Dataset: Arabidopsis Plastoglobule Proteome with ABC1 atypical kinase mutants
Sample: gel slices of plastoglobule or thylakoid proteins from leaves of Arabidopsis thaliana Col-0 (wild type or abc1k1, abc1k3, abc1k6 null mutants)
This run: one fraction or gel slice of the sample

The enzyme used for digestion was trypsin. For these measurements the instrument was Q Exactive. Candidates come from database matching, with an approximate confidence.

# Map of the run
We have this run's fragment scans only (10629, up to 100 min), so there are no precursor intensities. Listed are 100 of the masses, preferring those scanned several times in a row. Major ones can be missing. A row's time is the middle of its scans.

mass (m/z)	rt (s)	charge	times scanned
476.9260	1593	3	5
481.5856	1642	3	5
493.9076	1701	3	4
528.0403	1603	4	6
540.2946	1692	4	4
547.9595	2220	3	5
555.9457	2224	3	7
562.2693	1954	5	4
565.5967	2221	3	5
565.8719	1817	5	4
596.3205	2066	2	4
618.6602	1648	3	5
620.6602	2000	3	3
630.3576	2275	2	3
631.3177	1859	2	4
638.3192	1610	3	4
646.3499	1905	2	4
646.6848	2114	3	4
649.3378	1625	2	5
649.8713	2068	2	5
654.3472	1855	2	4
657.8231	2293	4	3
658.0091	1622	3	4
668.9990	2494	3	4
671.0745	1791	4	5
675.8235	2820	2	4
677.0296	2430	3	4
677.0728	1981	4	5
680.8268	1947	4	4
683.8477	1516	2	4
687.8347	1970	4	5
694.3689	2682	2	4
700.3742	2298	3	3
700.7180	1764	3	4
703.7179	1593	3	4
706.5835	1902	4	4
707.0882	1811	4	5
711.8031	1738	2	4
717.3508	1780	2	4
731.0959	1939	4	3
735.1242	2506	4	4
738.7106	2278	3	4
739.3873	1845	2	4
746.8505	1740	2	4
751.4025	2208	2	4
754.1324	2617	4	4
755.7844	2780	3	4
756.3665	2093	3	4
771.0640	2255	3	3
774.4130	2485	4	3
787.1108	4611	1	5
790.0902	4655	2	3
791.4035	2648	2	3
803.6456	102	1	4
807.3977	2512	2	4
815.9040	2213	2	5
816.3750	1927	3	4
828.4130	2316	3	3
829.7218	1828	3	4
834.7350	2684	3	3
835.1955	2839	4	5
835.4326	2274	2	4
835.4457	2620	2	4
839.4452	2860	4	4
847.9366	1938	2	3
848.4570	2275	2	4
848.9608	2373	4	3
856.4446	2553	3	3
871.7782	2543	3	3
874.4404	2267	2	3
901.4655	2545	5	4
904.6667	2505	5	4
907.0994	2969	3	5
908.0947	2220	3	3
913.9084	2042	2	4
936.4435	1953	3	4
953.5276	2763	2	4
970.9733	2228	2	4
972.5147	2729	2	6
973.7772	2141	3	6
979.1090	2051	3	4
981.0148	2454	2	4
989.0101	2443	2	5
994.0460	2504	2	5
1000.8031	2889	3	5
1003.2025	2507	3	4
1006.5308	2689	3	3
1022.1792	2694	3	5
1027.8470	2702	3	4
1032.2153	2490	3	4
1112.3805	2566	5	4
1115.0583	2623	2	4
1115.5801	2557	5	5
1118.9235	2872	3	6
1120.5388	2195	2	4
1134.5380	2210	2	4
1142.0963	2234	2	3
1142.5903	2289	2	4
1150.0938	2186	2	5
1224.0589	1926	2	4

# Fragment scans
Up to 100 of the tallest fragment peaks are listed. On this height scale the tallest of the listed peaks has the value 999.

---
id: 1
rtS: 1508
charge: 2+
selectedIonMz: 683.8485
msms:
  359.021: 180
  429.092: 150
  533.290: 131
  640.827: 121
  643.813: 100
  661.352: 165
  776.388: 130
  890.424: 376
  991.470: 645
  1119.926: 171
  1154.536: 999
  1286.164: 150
Proposed sequence: LVYTNDQGETVK, very strong
Peak identities:
533.290  y5+
661.352  y6+
776.388  y7+
890.424  y8+
991.470  y9+
1154.536  y10+

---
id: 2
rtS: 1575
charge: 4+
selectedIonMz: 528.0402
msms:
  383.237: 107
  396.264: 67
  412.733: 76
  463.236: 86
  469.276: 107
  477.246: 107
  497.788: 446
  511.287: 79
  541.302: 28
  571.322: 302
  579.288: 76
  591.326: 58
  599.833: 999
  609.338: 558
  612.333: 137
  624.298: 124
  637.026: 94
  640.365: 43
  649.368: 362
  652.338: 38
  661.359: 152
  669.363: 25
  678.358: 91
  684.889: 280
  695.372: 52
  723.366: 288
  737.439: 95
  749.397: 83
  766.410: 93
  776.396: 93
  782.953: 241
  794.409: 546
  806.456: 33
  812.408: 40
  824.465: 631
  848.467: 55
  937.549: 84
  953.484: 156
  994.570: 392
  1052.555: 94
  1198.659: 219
Proposed sequence: EATDKPVAVGFGISKPEHVK, very strong
Peak identities:
383.237  y3+
396.264  internal-KPVA
412.733  y7++
469.276  y8++
497.788  y9++
571.322  y10++
591.326  y5-H2O+
599.833  y11++
609.338  y5+
624.298  b6-H2O+
637.026  y18+++
640.365  y12-H2O++
649.368  y12++
684.889  y13++
723.366  b7-H2O+
737.439  y6+
782.953  y15++
794.409  b8-H2O+
806.456  y7-H2O+
812.408  b8+
824.465  y7+
937.549  y8+
994.570  y9+
1198.659  y11+

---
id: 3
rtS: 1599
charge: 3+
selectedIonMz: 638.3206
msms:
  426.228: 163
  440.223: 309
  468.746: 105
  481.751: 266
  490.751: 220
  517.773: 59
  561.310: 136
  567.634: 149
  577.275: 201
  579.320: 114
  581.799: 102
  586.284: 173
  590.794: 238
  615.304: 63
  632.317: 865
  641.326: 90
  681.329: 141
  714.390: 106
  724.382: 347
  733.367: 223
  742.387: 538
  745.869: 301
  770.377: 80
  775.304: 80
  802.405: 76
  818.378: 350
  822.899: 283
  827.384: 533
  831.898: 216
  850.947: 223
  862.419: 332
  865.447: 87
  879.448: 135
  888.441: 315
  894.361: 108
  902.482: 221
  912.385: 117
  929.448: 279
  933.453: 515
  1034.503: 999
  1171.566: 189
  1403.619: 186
Proposed sequence: HLNLTYHTAETQEDIK, very strong
Peak identities:
440.223  b7++
481.751  b8-H2O++
490.751  b8++
561.310  b5-H2O+
577.275  y10-H2O++
579.320  b5+
586.284  y10++
590.794  b10++
615.304  y5-NH3+
632.317  y5+
641.326  b11++
714.390  a6+
724.382  b6-H2O+
733.367  y6+
742.387  b6+
818.378  b14-H2O++
822.899  y14-H2O++
827.384  b14++
831.898  y14++
862.419  y7+
879.448  b7+
888.441  y15++
933.453  y8+
1034.503  y9+
1171.566  y10+

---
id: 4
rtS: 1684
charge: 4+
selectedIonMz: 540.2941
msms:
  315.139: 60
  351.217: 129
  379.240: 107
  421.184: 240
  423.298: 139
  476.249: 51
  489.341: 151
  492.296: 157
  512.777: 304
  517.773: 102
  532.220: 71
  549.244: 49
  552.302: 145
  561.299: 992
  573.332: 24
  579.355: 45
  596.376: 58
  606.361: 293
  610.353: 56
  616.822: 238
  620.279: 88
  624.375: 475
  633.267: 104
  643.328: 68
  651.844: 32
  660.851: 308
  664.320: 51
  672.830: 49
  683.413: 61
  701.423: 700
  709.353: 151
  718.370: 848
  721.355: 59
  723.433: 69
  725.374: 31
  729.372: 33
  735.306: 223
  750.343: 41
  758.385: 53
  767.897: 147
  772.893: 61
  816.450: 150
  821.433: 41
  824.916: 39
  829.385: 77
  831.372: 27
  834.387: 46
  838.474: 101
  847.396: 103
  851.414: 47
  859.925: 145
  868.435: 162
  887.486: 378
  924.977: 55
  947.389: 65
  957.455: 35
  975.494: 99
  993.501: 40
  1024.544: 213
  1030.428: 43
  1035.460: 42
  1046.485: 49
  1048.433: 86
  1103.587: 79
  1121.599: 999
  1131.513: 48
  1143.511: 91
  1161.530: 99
Proposed sequence: IPVISNVDAQPHADPDTIKK, very strong
Peak identities:
351.217  y6++
421.184  internal-PHAD
423.298  b4+
489.341  y4+
512.777  y9++
552.302  y10-H2O++
561.299  y10++
596.376  a6+
606.361  b6-H2O+
610.353  internal-PVISNV
616.822  y11-NH3++
624.375  b6+
633.267  internal-PHADPD
651.844  y12-H2O++
660.851  y12++
683.413  y6-H2O+
701.423  y6+
709.353  y13-H2O++
718.370  y13++
723.433  b7+
729.372  b14++
767.897  y14++
816.450  y7+
821.433  b8-NH3+
824.916  y15++
838.474  b8+
859.925  y16-NH3++
868.435  y16++
887.486  y8+
924.977  y17++
1024.544  y9+
1103.587  y10-H2O+
1121.599  y10+

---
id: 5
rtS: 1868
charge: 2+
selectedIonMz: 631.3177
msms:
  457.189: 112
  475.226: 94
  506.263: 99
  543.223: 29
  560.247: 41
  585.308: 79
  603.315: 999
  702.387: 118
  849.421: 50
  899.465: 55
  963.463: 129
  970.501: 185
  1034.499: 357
Proposed sequence: NIANM[Oxidation]VPPFDK, very strong
Peak identities:
506.263  y4+
543.223  b5-NH3+
560.247  b5+
585.308  y5-H2O+
603.315  y5+
702.387  y6+
849.421  y7+
899.465  y8-CH4SO+
963.463  y8+
970.501  y9-CH4SO+
1034.499  y9+

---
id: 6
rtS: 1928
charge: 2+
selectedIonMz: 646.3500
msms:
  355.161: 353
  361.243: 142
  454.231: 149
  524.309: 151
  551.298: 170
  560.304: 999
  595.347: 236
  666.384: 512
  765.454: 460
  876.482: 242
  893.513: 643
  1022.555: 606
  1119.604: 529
Proposed sequence: ATPEQVAAYTLK, very strong
Peak identities:
355.161  internal-PEQ
361.243  y3+
454.231  internal-PEQV
524.309  y4+
551.298  y10-H2O++
560.304  y10++
595.347  y5+
666.384  y6+
765.454  y7+
876.482  y8-NH3+
893.513  y8+
1022.555  y9+
1119.604  y10+

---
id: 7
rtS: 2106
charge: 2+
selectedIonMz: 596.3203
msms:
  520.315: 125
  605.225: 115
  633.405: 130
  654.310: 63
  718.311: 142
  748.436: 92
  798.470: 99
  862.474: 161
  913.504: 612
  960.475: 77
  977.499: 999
Proposed sequence: TLDNDIM[Oxidation]LIK, very strong
Peak identities:
520.315  y4+
633.405  y5+
654.310  b6-H2O+
748.436  y6+
798.470  y7-CH4SO+
862.474  y7+
913.504  y8-CH4SO+
960.475  y8-NH3+
977.499  y8+

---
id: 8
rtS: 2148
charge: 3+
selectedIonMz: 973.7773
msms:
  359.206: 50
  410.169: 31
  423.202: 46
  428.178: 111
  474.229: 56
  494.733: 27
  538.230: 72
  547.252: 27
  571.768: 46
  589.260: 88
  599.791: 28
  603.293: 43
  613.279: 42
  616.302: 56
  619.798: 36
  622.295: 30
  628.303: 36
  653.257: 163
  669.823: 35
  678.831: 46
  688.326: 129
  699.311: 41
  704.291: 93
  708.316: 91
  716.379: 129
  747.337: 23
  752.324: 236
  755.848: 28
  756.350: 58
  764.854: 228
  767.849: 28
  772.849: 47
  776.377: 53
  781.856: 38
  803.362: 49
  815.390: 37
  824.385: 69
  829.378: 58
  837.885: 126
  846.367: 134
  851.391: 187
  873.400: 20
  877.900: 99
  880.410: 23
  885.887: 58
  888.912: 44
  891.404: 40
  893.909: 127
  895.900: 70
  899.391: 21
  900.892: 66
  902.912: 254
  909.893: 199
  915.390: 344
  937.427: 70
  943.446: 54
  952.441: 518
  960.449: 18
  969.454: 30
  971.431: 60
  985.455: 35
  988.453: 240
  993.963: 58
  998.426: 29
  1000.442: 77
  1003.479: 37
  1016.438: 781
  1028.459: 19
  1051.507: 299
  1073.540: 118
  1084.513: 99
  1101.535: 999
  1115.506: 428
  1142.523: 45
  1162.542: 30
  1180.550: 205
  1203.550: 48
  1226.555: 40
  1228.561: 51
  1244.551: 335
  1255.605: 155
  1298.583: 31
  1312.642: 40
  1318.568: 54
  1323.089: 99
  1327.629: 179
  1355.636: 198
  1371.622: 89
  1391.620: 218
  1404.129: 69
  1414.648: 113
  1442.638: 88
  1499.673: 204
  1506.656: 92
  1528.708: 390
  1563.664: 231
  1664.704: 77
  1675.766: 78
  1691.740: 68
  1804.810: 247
Proposed sequence: LPDSFRPSSNPGTGDFEVTYVDDTM[Oxidation]R, very strong
Peak identities:
359.206  y3-CH4SO+
423.202  y3+
428.178  internal-PGTGD
474.229  y4-CH4SO+
538.230  y4+
589.260  y5-CH4SO+
599.791  b11++
603.293  internal-PDSFR
619.798  b12-NH3++
628.303  b12++
653.257  y5+
669.823  b13-H2O++
678.831  b13++
688.326  y6-CH4SO+
716.379  b6+
752.324  y6+
755.848  b15-H2O++
756.350  b15-NH3++
764.854  b15++
829.378  b16-H2O++
851.391  y7-CH4SO+
877.900  y16-CH4SO++
893.909  b17-H2O++
900.892  y16-H2O++
902.912  b17++
909.893  y16++
915.390  y7+
943.446  b18-H2O++
952.441  b18++
993.963  b19-H2O++
998.426  y8-H2O+
1016.438  y8+
1051.507  y9-CH4SO+
1073.540  a10+
1084.513  b20++
1101.535  b10+
1115.506  y9+
1180.550  y10-CH4SO+
1244.551  y10+
1255.605  b12+
1391.620  y11+
1442.638  y12-CH4SO+
1499.673  y13-CH4SO+
1506.656  y12+
1528.708  b15+
1563.664  y13+
1664.704  y14+
1675.766  b16+
1804.810  b17+

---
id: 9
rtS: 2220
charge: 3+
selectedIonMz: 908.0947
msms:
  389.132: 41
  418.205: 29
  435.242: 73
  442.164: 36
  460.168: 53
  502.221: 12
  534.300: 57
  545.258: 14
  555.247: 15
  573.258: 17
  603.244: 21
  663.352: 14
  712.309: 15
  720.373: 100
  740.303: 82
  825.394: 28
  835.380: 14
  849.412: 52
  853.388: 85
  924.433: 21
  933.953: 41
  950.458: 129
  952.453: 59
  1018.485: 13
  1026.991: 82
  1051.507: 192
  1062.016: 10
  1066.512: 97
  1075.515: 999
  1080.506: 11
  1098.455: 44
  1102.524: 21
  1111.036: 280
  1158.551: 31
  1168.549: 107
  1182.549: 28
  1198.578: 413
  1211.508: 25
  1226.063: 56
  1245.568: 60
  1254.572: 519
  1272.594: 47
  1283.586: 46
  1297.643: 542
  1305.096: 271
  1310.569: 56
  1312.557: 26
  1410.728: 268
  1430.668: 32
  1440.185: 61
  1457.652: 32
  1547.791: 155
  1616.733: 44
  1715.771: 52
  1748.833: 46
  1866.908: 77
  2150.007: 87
Proposed sequence: ITGDDAPGETW[Dioxidation]HIVFTTEGEVPYR, strong
Peak identities:
389.132  internal-TGDD
418.205  y3-NH3+
435.242  y3+
502.221  b5+
534.300  y4+
545.258  a6+
555.247  b6-H2O+
573.258  b6+
603.244  internal-PGETW[Dioxidation]
663.352  y5+
720.373  y6+
740.303  internal-PGETW[Dioxidation]H
849.412  y7+
933.953  y15++
950.458  y8+
1018.485  y17-NH3++
1026.991  y17++
1051.507  y9+
1066.512  y18-H2O++
1075.515  y18++
1102.524  y19-NH3++
1111.036  y19++
1168.549  y20++
1198.578  y10+
1226.063  y21++
1245.568  y22-H2O++
1254.572  y22++
1297.643  y11+
1305.096  y23++
1312.557  b12+
1410.728  y12+
1547.791  y13+
1748.833  y14-NH3+
1866.908  y15+
2150.007  y18+

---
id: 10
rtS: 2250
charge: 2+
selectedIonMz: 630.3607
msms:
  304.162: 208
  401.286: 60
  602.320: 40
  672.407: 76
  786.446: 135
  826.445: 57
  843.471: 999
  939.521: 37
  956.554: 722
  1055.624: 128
Proposed sequence: GFVLGNDGVLLR, very strong
Peak identities:
304.162  b3+
401.286  y3+
672.407  y6+
786.446  y7+
826.445  y8-NH3+
843.471  y8+
939.521  y9-NH3+
956.554  y9+
1055.624  y10+

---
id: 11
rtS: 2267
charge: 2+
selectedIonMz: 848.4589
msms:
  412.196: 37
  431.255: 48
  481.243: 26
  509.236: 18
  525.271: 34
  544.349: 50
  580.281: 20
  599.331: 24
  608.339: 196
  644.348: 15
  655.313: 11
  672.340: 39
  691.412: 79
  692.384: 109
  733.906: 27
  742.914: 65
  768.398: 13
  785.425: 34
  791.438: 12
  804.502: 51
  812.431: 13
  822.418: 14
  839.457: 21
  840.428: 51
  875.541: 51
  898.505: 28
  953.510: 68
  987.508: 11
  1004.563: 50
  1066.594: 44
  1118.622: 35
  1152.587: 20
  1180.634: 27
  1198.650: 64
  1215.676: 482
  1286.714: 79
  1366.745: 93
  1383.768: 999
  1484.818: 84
Proposed sequence: NPTPAPNEALFLLNGK, very strong
Peak identities:
431.255  y4+
481.243  b5+
509.236  internal-PAPNE
525.271  internal-PNEAL
544.349  y5+
599.331  y11-H2O++
608.339  y11++
672.340  internal-PNEALF
691.412  y6+
692.384  y13++
733.906  y14-H2O++
742.914  y14++
791.438  y15++
804.502  y7+
839.457  precursor-H2O++
875.541  y8+
987.508  b10-H2O+
1004.563  y9+
1118.622  y10+
1152.587  b11+
1198.650  y11-NH3+
1215.676  y11+
1286.714  y12+
1366.745  y13-NH3+
1383.768  y13+
1484.818  y14+

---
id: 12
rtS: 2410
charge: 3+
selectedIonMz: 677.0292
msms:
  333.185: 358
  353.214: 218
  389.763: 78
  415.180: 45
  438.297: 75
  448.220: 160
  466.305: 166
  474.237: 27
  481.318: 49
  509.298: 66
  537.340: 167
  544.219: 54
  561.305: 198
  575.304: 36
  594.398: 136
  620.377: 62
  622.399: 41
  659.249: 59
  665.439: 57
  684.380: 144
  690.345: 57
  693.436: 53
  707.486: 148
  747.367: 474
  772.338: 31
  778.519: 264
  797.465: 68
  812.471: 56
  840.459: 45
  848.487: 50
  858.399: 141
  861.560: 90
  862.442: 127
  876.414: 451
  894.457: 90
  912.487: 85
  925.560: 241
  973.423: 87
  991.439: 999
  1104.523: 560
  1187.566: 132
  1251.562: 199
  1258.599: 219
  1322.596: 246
Proposed sequence: IKPLAALAM[Oxidation]IDEGELDWK, very strong
Peak identities:
389.763  b8++
448.220  y3+
466.305  internal-PLAAL
537.340  internal-PLAALA
561.305  y4+
594.398  b6+
690.345  y5+
707.486  b7+
747.367  y6+
778.519  b8+
858.399  y7-H2O+
861.560  b9-CH4SO+
876.414  y7+
894.457  y16++
925.560  b9+
973.423  y8-H2O+
991.439  y8+
1104.523  y9+
1187.566  y10-CH4SO+
1251.562  y10+
1258.599  y11-CH4SO+
1322.596  y11+

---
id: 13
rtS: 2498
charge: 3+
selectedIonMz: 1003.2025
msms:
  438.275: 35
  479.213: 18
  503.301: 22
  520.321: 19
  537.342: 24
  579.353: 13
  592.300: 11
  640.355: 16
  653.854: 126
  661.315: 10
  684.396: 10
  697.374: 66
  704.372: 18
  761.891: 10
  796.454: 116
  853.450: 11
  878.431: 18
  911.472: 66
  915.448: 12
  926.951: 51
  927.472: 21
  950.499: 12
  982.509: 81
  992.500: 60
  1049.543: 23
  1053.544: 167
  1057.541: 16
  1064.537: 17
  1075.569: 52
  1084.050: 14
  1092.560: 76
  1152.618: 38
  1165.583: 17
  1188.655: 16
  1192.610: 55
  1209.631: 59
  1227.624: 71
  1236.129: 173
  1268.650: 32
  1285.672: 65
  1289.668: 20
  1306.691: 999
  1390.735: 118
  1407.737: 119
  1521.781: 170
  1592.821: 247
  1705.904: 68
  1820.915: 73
Proposed sequence: LNPLVSSLSLYDIANTPGVAADVGHINTR, very strong
Peak identities:
438.275  b4+
479.213  internal-SLYD
503.301  y4+
537.342  b5+
640.355  y5+
653.854  y13++
697.374  y6+
704.372  y14++
796.454  y7+
853.450  y17++
911.472  y8+
982.509  y9+
992.500  y19++
1053.544  y10+
1084.050  y21-NH3++
1092.560  y21++
1152.618  y11+
1192.610  y23++
1209.631  y12+
1227.624  y24-NH3++
1236.129  y24++
1285.672  y25++
1289.668  y13-NH3+
1306.691  y13+
1390.735  y27++
1407.737  y14+
1521.781  y15+
1592.821  y16+
1705.904  y17+
1820.915  y18+

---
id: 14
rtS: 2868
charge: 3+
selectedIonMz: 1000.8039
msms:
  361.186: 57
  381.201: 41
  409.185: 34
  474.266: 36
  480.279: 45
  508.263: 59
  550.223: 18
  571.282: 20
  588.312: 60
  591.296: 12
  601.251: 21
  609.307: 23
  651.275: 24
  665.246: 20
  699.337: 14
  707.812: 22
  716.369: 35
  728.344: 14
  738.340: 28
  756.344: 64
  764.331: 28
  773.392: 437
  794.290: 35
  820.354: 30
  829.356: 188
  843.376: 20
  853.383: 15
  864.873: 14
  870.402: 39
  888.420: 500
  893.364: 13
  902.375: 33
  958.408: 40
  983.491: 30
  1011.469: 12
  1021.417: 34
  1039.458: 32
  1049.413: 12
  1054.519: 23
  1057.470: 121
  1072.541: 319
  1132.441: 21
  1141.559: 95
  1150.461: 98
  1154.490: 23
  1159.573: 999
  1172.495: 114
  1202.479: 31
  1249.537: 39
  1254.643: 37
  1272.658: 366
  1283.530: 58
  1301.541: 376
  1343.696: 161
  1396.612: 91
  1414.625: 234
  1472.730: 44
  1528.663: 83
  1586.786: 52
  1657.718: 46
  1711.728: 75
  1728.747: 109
Proposed sequence: GFGFVTM[Oxidation]SDVDELNEAISALDGQNLEGR, very strong
Peak identities:
361.186  y3+
409.185  b4+
474.266  y4+
508.263  b5+
571.282  y5-NH3+
588.312  y5+
591.296  b6-H2O+
609.307  b6+
699.337  y6-NH3+
716.369  y6+
728.344  a7+
756.344  b7+
773.392  y7+
843.376  b8+
870.402  y8-H2O+
888.420  y8+
958.408  b9+
983.491  y9-H2O+
1039.458  b10-H2O+
1054.519  y10-H2O+
1057.470  b10+
1072.541  y10+
1141.559  y11-H2O+
1154.490  b11-H2O+
1159.573  y11+
1172.495  b11+
1254.643  y12-H2O+
1272.658  y12+
1283.530  b12-H2O+
1301.541  b12+
1343.696  y13+
1396.612  b13-H2O+
1414.625  b13+
1472.730  y14+
1528.663  b14+
1586.786  y15+
1657.718  b15+
1711.728  b16-NH3+
1728.747  b16+

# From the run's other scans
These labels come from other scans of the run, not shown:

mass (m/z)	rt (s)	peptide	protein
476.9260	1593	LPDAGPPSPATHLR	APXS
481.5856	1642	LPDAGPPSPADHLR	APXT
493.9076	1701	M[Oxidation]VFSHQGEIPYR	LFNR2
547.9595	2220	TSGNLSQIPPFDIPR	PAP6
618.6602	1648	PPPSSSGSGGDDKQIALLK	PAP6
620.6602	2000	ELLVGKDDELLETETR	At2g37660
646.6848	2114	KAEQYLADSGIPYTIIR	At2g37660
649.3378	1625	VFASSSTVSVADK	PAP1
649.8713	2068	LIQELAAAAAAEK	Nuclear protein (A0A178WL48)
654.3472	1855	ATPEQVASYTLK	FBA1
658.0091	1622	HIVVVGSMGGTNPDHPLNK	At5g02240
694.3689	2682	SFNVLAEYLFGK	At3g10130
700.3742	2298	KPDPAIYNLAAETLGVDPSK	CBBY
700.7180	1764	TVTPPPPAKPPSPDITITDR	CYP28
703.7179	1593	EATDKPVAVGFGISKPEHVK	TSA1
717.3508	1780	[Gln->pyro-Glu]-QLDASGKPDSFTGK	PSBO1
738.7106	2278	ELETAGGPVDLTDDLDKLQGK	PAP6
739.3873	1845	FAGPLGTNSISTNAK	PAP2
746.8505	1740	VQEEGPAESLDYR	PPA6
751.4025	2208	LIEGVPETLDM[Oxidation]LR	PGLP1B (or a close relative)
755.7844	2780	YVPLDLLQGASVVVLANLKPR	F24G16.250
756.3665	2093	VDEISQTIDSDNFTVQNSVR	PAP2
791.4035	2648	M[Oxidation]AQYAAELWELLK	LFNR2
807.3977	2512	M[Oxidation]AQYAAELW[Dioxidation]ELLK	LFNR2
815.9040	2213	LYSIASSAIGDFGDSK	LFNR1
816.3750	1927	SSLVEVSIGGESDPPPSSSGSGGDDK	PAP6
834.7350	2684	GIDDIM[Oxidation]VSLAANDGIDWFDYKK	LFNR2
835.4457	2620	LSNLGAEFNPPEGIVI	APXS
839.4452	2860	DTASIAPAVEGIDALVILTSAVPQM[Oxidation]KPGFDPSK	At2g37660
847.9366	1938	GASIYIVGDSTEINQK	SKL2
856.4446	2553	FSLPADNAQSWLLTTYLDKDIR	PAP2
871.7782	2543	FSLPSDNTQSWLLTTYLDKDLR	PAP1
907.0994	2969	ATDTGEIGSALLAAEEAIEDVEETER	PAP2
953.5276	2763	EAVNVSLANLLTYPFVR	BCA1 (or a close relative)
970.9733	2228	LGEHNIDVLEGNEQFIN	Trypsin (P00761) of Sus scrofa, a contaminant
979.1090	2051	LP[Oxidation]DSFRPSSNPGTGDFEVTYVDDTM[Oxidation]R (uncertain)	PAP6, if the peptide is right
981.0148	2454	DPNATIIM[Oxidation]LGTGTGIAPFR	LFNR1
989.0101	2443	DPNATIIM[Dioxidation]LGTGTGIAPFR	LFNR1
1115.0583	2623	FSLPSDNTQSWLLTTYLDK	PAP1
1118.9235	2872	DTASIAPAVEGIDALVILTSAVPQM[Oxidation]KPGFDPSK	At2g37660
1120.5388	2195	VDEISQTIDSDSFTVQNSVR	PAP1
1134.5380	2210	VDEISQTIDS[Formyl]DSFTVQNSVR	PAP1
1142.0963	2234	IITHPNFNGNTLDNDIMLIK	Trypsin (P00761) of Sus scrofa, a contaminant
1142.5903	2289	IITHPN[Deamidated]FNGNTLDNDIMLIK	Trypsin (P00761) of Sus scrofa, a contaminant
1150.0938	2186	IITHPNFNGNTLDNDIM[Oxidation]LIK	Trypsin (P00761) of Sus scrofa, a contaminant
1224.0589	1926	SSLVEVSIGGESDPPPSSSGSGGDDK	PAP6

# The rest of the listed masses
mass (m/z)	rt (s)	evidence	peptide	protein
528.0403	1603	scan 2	EATDKPVAVGFGISKPEHVK	TSA1
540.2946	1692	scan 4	IPVISNVDAQPHADPDTIKK	hypothetical protein (A0A5S9X2M9)
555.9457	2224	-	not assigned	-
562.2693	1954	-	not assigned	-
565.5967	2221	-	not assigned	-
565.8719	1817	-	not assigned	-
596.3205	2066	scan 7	TLDNDIM[Oxidation]LIK	Trypsin (P00761) of Sus scrofa, a contaminant
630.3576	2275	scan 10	GFVLGNDGVLLR	HCF136
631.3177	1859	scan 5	NIANM[Oxidation]VPPFDK	BCA1 (or a close relative)
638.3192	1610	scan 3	HLNLTYHTAETQEDIK	At5g53850
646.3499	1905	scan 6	ATPEQVAAYTLK	FBA2
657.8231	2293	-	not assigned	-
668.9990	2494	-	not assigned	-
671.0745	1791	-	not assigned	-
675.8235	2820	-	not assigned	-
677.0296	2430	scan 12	IKPLAALAM[Oxidation]IDEGELDWK	PPA6
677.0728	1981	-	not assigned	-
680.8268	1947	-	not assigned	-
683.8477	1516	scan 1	LVYTNDQGETVK	LFNR2
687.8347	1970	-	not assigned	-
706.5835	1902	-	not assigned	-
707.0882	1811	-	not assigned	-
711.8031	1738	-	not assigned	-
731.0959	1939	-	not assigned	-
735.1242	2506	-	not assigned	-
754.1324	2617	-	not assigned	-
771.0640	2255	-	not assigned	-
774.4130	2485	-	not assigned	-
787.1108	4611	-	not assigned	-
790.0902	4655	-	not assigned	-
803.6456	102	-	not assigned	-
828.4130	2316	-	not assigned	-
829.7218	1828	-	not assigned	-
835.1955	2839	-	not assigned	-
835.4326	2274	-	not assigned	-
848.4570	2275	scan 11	NPTPAPNEALFLLNGK	PAP1
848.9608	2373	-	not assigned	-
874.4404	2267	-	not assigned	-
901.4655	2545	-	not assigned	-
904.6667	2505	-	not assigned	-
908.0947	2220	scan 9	ITGDDAPGETW[Dioxidation]HIVFTTEGEVPYR	LFNR1
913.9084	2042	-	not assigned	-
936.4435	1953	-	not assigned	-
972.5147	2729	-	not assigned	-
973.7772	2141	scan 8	LPDSFRPSSNPGTGDFEVTYVDDTM[Oxidation]R	PAP6
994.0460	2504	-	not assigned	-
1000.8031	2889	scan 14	GFGFVTM[Oxidation]SDVDELNEAISALDGQNLEGR	CP31A
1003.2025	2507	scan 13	LNPLVSSLSLYDIANTPGVAADVGHINTR	At1g53240 (or a close relative)
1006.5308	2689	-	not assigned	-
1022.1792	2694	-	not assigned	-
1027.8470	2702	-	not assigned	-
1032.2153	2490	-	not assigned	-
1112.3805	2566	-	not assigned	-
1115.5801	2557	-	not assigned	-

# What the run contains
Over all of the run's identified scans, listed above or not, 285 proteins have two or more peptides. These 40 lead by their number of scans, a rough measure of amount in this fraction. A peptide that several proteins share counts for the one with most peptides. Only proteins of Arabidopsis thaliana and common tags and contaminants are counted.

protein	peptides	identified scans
Trypsin (P00761, Sus scrofa), a common contaminant	25	353
Plastid-lipid-associated protein 6, chloroplastic (PAP6, Q9LW57)	38	212
Ferredoxin--NADP reductase, leaf isozyme 2, chloroplastic (LFNR2, Q8W493)	38	160
Probable plastid-lipid-associated protein 1, chloroplastic (PAP1, O81439)	33	130
Oxygen-evolving enhancer protein 1-1, chloroplastic (PSBO1, P23321)	33	123
Probable plastid-lipid-associated protein 2, chloroplastic (PAP2, O49629)	30	113
Ferredoxin--NADP reductase, leaf isozyme 1, chloroplastic (LFNR1, Q9FKW6)	25	93
Uncharacterized protein At2g37660, chloroplastic (At2g37660, O80934)	24	74
Phosphoglycolate phosphatase 1B, chloroplastic (PGLP1B, P0DKC4)	21	73
Ribulose bisphosphate carboxylase/oxygenase activase, chloroplastic (RCA, P10896)	18	52
Cysteine synthase, chloroplastic/chromoplastic (OASB, P47999)	19	43
Phosphoglycerate kinase 1, chloroplastic (PGK1, Q9LD57)	19	40
Malate dehydrogenase 1, mitochondrial (At1g53240, Q9ZP06)	18	40
Tryptophan synthase alpha chain, chloroplastic (TSA1, Q42529)	16	40
L-ascorbate peroxidase S, chloroplastic/mitochondrial (APXS, Q42592)	14	38
31 kDa ribonucleoprotein, chloroplastic (CP31A, Q04836)	10	38
Probable lactoylglutathione lyase, chloroplastic (At1g67280, Q8W593)	18	35
Nuclear protein (At1g16080, A0A178WL48)	13	34
Elongation factor Tu, chloroplastic (TUFA, P17745)	13	33
Soluble inorganic pyrophosphatase 6, chloroplastic (PPA6, Q9LXC9)	9	33
Fructose-bisphosphate aldolase 2, chloroplastic (FBA2, Q944G9)	14	32
Beta carbonic anhydrase 1, chloroplastic (BCA1, P27140)	11	32
L-ascorbate peroxidase T, chloroplastic (APXT, Q42593)	12	29
Heme-binding-like protein At3g10130, chloroplastic (At3g10130, Q9SR77)	9	29
Thiamine thiazole synthase, chloroplastic (THI1, Q38814)	11	28
CBBY-like protein (CBBY, Q94K71)	13	27
Probable plastid-lipid-associated protein 13, chloroplastic (PAP13, Q8S9M1)	12	24
Malate dehydrogenase 2, peroxisomal (PMDH2, Q9ZP05)	10	23
glucose-6-phosphate 1-epimerase (At5g66530, Q9FJY6)	12	22
Red chlorophyll catabolite reductase, chloroplastic (RCCR, Q8LDU4)	12	21
Probable plastid-lipid-associated protein 9, chloroplastic (PAP9, Q9M2P7)	11	21
Thioredoxin-like protein CDSP32, chloroplastic (CDSP32, Q9SGS4)	10	21
Uncharacterized protein At2g34460, chloroplastic (At2g34460, Q8H124)	7	21
Keratin, type I cytoskeletal 10 (KRT10, P13645, Homo sapiens), a common contaminant	14	20
Probable bifunctional methylthioribulose-1-phosphate dehydratase/enolase-phosphatase E1 (At5g53850, Q9FN41)	10	20
hypothetical protein (AN1_LOCUS9423, A0A5S9X2M9)	9	20
At5g45170 (At5g45170, Q6NMA9)	11	17
D-amino-acid transaminase, chloroplastic (DAAT, Q8L493)	10	17
Oxygen-evolving enhancer protein 1-2, chloroplastic (PSBO2, Q9S841)	7	17
NADPH-dependent alkenal/one oxidoreductase, chloroplastic (AOR, Q9ZUC1)	11	16